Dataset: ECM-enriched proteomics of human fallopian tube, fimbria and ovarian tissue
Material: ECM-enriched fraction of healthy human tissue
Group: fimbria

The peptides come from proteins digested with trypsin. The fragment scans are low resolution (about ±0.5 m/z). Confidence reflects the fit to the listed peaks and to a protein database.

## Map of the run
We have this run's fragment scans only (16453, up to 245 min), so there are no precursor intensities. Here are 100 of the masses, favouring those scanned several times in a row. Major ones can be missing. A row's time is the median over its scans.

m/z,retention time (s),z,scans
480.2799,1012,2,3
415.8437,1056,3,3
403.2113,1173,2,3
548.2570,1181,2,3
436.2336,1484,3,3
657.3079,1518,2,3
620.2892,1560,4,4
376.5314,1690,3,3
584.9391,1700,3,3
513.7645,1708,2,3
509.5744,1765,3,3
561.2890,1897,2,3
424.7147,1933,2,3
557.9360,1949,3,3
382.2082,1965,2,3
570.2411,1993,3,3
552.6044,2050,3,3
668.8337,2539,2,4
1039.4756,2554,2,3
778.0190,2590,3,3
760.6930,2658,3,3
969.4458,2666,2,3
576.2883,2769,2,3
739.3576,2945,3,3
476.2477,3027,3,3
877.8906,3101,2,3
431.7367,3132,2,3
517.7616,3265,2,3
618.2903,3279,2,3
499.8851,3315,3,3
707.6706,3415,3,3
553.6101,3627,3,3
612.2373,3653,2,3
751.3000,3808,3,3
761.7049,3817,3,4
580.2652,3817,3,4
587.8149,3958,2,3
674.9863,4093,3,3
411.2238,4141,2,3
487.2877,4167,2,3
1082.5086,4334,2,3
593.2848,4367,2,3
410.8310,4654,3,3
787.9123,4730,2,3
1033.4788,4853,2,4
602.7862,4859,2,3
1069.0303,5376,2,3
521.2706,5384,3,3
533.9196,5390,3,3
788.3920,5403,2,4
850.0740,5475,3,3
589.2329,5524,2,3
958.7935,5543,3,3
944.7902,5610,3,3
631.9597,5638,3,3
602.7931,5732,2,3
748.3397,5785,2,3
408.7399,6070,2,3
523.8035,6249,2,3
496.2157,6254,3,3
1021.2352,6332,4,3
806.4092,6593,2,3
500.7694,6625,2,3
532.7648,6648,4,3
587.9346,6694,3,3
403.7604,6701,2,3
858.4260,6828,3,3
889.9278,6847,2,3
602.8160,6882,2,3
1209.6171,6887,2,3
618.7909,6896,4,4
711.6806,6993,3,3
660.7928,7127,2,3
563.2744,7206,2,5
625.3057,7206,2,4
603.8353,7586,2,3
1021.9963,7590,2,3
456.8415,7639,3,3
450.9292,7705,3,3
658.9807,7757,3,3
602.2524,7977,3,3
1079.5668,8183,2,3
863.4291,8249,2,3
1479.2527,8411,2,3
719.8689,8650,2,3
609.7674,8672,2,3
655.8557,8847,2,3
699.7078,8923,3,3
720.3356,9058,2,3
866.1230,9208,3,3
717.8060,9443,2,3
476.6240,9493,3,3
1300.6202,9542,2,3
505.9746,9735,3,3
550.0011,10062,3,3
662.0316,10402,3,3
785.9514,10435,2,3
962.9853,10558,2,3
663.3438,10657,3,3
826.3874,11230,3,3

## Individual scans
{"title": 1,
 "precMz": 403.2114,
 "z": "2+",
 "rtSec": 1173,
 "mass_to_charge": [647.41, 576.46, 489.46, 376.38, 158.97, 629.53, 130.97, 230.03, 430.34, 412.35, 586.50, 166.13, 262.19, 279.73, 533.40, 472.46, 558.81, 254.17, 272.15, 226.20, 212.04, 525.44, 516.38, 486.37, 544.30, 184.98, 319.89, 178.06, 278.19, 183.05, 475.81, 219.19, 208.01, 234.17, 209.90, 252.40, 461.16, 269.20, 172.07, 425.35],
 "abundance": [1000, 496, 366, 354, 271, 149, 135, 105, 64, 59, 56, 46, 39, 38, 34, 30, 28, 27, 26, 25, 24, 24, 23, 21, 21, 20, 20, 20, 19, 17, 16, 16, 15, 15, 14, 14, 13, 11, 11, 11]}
Explained peaks:
  262.19 y2 +SR
  376.38 y3 +N
  489.46 y4 +L
  576.46 y5 +S
  647.41 y6 +A
  158.97 b2 +SA
  230.03 b3 +A
  430.34 b5 +SL
  544.30 b6 +N
  472.46 y4-NH3
  629.53 y6-H2O
  212.04 b3-H2O
  412.35 b5-H2O
  130.97 a2
  516.38 a6
Peptide matches:
1. SAASLNSR, probability 99%

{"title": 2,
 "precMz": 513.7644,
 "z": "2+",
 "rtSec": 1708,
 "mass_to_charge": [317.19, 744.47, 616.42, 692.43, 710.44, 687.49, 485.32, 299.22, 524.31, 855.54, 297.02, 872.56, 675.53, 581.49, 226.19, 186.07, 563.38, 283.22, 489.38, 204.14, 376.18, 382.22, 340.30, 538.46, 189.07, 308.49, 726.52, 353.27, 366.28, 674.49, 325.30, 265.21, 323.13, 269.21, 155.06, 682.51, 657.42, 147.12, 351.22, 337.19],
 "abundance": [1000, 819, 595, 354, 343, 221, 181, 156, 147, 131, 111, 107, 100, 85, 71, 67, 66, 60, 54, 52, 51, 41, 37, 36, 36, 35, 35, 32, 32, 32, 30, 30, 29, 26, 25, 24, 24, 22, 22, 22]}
Explained peaks:
  147.12 y1 +K
  204.14 y2 +G
  317.19 y3 +P(ox)
  616.42 y6 +LGE
  687.49 y7 +A
  744.47 y8 +G
  872.56 y9 +Q
  155.06 b2 +GP
  283.22 b3 +Q
  340.30 b4 +G
  524.31 b6 +AL
  581.49 b7 +G
  710.44 b8 +E
  299.22 y3-H2O
  726.52 y8-H2O
  855.54 y9-NH3
  265.21 b3-H2O
  323.13 b4-NH3
  563.38 b7-H2O
  692.43 b8-H2O
  682.51 a8
  485.32 y5-H2O or y10 2+
Peptide matches:
1. GPQGALGEP(ox)GK, probability 90%

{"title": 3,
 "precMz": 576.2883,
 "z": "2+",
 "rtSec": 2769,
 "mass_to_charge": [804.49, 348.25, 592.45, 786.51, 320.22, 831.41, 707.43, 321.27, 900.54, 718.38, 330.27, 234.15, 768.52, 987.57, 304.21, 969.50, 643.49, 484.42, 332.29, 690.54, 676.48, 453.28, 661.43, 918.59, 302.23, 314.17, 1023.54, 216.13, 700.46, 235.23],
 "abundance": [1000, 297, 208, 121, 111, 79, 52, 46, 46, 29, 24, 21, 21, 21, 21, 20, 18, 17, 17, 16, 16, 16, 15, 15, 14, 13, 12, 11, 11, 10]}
Explained peaks:
  234.15 y2 +SK
  321.27 y3 +S
  592.45 y6 +TGI
  707.43 y7 +D
  804.49 y8 +P
  348.25 b3 +(pyro)-QVH
  718.38 b7
  831.41 b8 +I
  304.21 y3-NH3
  786.51 y8-H2O
  330.27 b3-H2O
  900.54 b9-H2O
  987.57 b10-H2O
  320.22 a3
Peptide matches:
1. (pyro)-QVHPDTGISSK, probability 99%

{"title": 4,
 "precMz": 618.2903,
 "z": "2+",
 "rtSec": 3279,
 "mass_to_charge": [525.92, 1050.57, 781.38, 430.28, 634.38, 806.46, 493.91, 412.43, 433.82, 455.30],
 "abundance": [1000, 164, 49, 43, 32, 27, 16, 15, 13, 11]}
Explained peaks:
  430.28 y4
  634.38 y6 +GF
  781.38 y7 +M(ox)
  1050.57 y10 +P(ox)GV
  525.92 y10 2+
  455.30 b5
  806.46 b8 +M(ox)GF
Peptide matches:
1. GQP(ox)GVM(ox)GFP(ox)GP(ox)K, probability 40%
2. none of these, probability 60%

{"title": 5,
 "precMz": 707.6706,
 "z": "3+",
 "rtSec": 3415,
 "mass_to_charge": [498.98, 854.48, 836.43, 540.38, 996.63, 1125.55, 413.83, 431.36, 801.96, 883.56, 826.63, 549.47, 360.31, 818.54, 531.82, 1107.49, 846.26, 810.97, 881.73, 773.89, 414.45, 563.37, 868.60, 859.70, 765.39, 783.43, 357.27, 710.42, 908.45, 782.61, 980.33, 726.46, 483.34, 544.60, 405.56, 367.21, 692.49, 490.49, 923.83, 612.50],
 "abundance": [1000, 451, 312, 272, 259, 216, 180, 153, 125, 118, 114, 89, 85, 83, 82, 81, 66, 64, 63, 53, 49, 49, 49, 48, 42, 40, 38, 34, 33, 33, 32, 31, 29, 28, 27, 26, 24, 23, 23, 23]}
Explained peaks:
  360.31 y3 +GQR
  431.36 y4 +A
  826.63 y8
  413.83 y8 2+
  883.56 y9 +G
  996.63 y10 +P(ox)
  498.98 y10 2+
  549.47 y11 2+ +T
  782.61 y17 2+
  810.97 y18 2+ +G
  868.60 y19 2+ +D
  726.46 b9
  783.43 b10 +G
  854.48 b11 +A
  1125.55 b14 +P(ox)GT
  563.37 b14 2+
  881.73 b21 2+
  801.96 y18-H2O 2+
  859.70 y19-H2O 2+
  483.34 b6-H2O
  765.39 b10-H2O
  836.43 b11-H2O
  1107.49 b14-H2O
  540.38 b7-H2O or y11-H2O 2+
Peptide matches:
1. GSP(ox)GADGPAGAP(ox)GTP(ox)GPQGIAGQR, probability 70%
2. none of these, probability 30%

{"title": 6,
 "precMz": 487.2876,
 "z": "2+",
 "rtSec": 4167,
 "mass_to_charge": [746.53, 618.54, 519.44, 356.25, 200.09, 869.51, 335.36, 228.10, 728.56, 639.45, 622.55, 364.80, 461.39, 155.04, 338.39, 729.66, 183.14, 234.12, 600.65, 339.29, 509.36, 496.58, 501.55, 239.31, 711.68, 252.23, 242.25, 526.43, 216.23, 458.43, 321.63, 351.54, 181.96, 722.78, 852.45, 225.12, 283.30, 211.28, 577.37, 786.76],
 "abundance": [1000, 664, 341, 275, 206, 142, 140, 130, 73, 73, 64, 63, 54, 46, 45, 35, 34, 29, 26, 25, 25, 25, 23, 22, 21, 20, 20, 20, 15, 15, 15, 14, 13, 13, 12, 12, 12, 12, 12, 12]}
Explained peaks:
  234.12 y2 +SK
  335.36 y3 +T
  519.44 y5 +AL
  618.54 y6 +V
  746.53 y7 +Q
  228.10 b2 +NL
  356.25 b3 +Q
  639.45 b6 +VAL
  501.55 y5-H2O
  728.56 y7-H2O
  364.80 y7-H2O 2+
  338.39 b3-H2O
  509.36 b5-NH3
  622.55 b6-NH3
  200.09 a2
  729.66 y7-H2O isotope
Peptide matches:
1. NLQVALTSK, probability 99%

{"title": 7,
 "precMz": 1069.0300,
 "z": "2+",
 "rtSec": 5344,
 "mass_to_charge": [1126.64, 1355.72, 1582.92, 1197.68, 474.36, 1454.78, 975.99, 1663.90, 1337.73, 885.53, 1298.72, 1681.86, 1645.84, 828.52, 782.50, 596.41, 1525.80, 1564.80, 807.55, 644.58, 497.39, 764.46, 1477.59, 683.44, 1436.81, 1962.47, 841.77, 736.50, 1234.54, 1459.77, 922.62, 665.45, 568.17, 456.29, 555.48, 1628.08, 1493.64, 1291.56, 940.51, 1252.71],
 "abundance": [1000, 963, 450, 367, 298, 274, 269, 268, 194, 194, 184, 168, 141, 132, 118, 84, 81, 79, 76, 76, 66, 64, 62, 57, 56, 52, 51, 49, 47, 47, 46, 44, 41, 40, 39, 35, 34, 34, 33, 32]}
Explained peaks:
  474.36 y4
  644.58 y6 +GL
  828.52 y8 +PS
  885.53 y9 +G
  1126.64 y12 +GPS
  1197.68 y13 +A
  1298.72 y14 +T
  1355.72 y15 +G
  1454.78 y16 +V
  1525.80 y17 +A
  1582.92 y18 +G
  1681.86 y19 +V
  841.77 y19 2+
  975.99 y22 2+ +P(ox)GV
  555.48 b6
  683.44 b8 +GA
  782.50 b9 +V
  940.51 b11 +GT
  1252.71 b15
  1663.90 b20
  1337.73 y15-H2O
  1436.81 y16-H2O
  1564.80 y18-H2O
  665.45 b8-H2O
  764.46 b9-H2O
  922.62 b11-H2O
  1234.54 b15-H2O
  1645.84 b20-H2O
Peptide matches:
1. GEP(ox)GVVGAVGTAGPSGPSGLP(ox)GER, probability 70%
2. none of these, probability 30%

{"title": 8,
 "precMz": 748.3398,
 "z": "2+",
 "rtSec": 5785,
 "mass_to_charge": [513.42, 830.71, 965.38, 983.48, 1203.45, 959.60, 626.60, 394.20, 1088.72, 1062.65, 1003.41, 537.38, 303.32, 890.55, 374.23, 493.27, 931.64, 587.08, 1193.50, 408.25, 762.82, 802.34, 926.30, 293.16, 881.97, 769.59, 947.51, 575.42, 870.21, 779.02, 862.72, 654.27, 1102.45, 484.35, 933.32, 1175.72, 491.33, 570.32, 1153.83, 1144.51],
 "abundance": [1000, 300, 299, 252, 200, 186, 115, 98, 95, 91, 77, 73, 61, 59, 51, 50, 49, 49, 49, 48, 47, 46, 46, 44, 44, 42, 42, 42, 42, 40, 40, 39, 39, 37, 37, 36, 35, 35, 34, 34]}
Explained peaks:
  303.32 y3 +AGR
  513.42 y5 +PI
  626.60 y6 +L
  830.71 y8 +CT
  959.60 y9 +E
  1088.72 y10 +E
  1203.45 y11 +D
  293.16 b2 +YE
  408.25 b3 +D
  537.38 b4 +E
  870.21 b7 +ECT
  983.48 b8 +L
  1193.50 b10 +PI
  965.38 b8-H2O
  1062.65 b9-H2O
  1175.72 b10-H2O
Peptide matches:
1. YEDEECTLPIAGR, probability 99%

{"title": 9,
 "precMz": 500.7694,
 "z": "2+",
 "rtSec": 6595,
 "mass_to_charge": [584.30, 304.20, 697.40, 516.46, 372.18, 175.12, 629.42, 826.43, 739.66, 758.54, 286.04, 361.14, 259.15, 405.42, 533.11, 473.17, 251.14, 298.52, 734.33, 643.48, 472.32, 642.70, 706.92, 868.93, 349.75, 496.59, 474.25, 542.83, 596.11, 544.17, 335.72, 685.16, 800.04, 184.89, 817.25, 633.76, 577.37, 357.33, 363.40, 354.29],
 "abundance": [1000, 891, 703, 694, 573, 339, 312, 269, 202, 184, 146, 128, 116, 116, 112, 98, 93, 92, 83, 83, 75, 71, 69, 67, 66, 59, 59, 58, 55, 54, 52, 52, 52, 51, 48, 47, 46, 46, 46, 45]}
Explained peaks:
  175.12 y1 +R
  304.20 y2 +E
  516.46 y4 +VL
  259.15 y4 2+
  629.42 y5 +L
  758.54 y6 +E
  372.18 b3 +(ac)-AEE
  584.30 b5 +LV
  697.40 b6 +L
  826.43 b7 +E
  354.29 b3-H2O
Peptide matches:
1. (ac)-AEELVLER, probability 99%

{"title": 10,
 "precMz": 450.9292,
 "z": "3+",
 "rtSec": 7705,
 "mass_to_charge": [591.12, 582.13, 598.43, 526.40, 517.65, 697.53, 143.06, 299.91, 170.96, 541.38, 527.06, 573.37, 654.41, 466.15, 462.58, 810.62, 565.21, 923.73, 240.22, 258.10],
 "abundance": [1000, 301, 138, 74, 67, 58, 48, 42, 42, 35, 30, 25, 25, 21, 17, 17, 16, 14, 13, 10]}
Explained peaks:
  598.43 y6
  299.91 y6 2+
  697.53 y7 +V
  923.73 y9 +LL
  526.40 y10 2+ +Q
  591.12 y11 2+ +E
  170.96 b2 +GL
  654.41 b6
  582.13 y11-H2O 2+
  143.06 a2
Peptide matches:
1. GLEQLLVGGSHLK, probability 99%

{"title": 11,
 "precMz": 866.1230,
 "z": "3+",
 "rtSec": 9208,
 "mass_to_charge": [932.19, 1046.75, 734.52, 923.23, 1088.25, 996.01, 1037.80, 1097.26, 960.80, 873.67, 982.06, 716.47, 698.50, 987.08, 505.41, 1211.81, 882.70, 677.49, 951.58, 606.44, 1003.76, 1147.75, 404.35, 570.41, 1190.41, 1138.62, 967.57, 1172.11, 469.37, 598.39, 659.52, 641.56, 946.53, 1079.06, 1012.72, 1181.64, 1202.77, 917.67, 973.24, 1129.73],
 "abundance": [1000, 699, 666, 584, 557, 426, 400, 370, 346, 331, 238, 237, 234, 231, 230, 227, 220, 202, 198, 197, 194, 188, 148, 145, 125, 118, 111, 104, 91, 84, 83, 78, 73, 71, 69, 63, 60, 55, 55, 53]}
Explained peaks:
  404.35 y3 +TQR
  505.41 y4 +T
  606.44 y5 +T
  677.49 y6 +A
  734.52 y7 +G
  946.53 y9 +IV
  1003.76 y10 +G
  1190.41 y23 2+
  598.39 b6
  882.70 b17 2+
  932.19 b18 2+ +V
  960.80 b19 2+ +G
  996.01 b20 2+ +A
  1046.75 b21 2+ +T
  1097.26 b22 2+ +T
  1147.75 b23 2+ +T
  1211.81 b24 2+ +Q
  659.52 y6-H2O
  716.47 y7-H2O
  873.67 b17-H2O 2+
  923.23 b18-H2O 2+
  987.08 b20-H2O 2+
  1037.80 b21-H2O 2+
  1088.25 b22-H2O 2+
  1138.62 b23-H2O 2+
  1202.77 b24-H2O 2+
  570.41 a6
  951.58 y18 2+ or b19-H2O 2+
Peptide matches:
1. GC(cam)PAVLPIDHVYGTLGIVGATTTQR, probability 99%

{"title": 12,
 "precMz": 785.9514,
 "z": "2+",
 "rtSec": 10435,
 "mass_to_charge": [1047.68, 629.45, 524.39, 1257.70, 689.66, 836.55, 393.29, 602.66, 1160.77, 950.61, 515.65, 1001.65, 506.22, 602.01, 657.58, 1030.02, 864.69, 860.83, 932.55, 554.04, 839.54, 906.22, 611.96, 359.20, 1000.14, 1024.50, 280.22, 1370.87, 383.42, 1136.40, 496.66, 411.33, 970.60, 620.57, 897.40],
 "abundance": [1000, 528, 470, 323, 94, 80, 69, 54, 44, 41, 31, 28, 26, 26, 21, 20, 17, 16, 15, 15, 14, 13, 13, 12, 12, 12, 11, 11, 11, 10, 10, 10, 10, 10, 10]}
Explained peaks:
  602.66 y5
  689.66 y6 +S
  836.55 y7 +F
  950.61 y8 +N
  1047.68 y9 +P
  1160.77 y10 +L
  1257.70 y11 +P
  629.45 y11 2+
  524.39 b5
  393.29 b4-H2O
  506.22 b5-H2O
Peptide matches:
1. ISLPLPNFSSLNLR, probability 99%

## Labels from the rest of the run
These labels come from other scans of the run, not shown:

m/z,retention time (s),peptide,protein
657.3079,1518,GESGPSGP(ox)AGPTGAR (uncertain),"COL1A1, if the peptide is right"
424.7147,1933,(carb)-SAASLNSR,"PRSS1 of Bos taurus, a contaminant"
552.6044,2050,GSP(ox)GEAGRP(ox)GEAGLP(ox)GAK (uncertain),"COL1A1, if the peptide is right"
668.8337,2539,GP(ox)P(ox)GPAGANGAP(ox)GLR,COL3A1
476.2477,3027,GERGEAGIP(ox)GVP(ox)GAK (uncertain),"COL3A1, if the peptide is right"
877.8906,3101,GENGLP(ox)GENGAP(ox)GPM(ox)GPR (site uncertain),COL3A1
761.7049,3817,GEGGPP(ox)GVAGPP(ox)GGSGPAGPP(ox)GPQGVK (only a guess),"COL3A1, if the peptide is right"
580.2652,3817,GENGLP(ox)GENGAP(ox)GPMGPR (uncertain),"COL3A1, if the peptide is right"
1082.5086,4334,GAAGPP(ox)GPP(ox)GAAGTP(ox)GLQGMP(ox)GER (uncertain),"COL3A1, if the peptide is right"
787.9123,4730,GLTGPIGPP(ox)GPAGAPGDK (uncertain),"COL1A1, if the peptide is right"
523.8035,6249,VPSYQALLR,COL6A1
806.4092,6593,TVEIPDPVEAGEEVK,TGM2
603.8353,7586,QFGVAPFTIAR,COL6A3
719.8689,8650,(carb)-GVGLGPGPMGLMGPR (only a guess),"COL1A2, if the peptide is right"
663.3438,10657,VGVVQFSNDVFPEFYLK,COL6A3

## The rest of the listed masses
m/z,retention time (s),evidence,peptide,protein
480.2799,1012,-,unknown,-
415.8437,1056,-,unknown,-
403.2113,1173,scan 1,SAASLNSR,"PRSS1 of Bos taurus, a contaminant"
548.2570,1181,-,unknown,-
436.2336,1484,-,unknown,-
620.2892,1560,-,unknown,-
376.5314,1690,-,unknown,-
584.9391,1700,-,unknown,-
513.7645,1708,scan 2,GPQGALGEP(ox)GK,COL6A2
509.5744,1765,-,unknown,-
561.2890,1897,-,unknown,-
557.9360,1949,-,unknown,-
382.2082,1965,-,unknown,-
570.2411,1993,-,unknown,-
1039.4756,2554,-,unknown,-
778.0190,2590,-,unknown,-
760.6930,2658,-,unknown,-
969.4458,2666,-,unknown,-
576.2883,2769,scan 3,(pyro)-QVHPDTGISSK,H2BC9 (or a close relative)
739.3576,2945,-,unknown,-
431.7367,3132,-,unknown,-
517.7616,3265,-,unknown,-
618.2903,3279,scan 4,GQP(ox)GVM(ox)GFP(ox)GP(ox)K (only a guess),"COL3A1 (or a close relative), if the peptide is right"
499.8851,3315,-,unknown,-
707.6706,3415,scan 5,GSP(ox)GADGPAGAP(ox)GTP(ox)GPQGIAGQR (uncertain),"COL1A1, if the peptide is right"
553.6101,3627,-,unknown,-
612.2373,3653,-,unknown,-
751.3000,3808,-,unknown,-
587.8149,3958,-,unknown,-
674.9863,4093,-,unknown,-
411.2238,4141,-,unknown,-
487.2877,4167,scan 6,NLQVALTSK,COL6A3
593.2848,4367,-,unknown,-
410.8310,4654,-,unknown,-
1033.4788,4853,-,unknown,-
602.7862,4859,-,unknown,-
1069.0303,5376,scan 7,GEP(ox)GVVGAVGTAGPSGPSGLP(ox)GER (uncertain),"COL1A2, if the peptide is right"
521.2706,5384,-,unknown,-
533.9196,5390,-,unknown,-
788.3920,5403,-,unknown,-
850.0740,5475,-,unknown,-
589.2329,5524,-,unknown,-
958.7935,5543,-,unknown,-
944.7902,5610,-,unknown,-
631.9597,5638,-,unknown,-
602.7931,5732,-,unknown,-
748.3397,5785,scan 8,YEDEECTLPIAGR,FBN1
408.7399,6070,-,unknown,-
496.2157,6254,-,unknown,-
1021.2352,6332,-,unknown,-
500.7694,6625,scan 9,(ac)-AEELVLER,TGM2
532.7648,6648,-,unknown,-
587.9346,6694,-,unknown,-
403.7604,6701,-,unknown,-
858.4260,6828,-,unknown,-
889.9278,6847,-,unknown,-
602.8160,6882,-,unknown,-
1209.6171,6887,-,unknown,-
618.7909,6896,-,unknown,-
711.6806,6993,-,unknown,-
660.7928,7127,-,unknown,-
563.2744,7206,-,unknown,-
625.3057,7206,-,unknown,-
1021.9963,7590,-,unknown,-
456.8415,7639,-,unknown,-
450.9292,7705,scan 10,GLEQLLVGGSHLK,COL6A1
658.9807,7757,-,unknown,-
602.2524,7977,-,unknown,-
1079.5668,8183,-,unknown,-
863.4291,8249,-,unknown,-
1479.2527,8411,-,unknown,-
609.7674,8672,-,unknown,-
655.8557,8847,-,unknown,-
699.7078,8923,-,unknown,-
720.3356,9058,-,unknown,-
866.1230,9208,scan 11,GC(cam)PAVLPIDHVYGTLGIVGATTTQR,POSTN
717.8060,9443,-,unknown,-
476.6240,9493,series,"likely an ethoxylated polymer, in a series 44.026 Da apart in neutral mass",-
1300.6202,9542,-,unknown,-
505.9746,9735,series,"likely an ethoxylated polymer, in a series 44.026 Da apart in neutral mass",-
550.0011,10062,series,"likely an ethoxylated polymer, in a series 44.026 Da apart in neutral mass",-
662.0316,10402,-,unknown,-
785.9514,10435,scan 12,ISLPLPNFSSLNLR,VIM
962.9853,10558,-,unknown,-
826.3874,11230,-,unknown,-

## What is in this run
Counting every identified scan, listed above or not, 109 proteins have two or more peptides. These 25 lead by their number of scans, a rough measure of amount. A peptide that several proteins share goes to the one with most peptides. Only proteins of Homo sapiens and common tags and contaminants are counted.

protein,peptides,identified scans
"Serine protease 1 (PRSS1, P00760, Bos taurus), a common contaminant",14,431
"Collagen alpha-1(III) chain (COL3A1, P02461)",59,320
"Collagen alpha-1(I) chain (COL1A1, P02452)",45,308
"Collagen alpha-3(VI) chain (COL6A3, P12111)",85,245
"Collagen alpha-2(I) chain (COL1A2, P08123)",53,213
"Periostin (POSTN, Q15063)",31,101
"Fibrillin-1 (FBN1, P35555)",58,99
"Myosin-11 (MYH11, P35749)",36,74
"Collagen alpha-1(VI) chain (COL6A1, P12109)",20,72
"Basement membrane-specific heparan sulfate proteoglycan core protein (HSPG2, P98160)",38,66
"Laminin subunit beta-2 (LAMB2, P55268)",25,45
"Collagen alpha-2(VI) chain (COL6A2, P12110)",17,44
"Laminin subunit gamma-1 (LAMC1, P11047)",24,43
"Decorin (DCN, P07585)",12,38
"Histone H2AX (H2AX, P16104) (or a close relative)",7,35
"Histone H4 (H4C1, P62805)",5,32
"EMILIN-1 (EMILIN1, Q9Y6C2)",20,30
"Myosin-9 (MYH9, P35579)",20,30
"Collagen alpha-1(XIV) chain (COL14A1, Q05707)",16,30
"Actin, cytoplasmic 1 (ACTB, P60709)",13,29
"Protein-glutamine gamma-glutamyltransferase 2 (TGM2, P21980)",11,28
"Mimecan (OGN, P20774)",10,27
"Filamin-A (FLNA, P21333)",23,25
"Collagen alpha-2(IV) chain (COL4A2, P08572)",12,25
"Desmin (DES, P17661)",16,23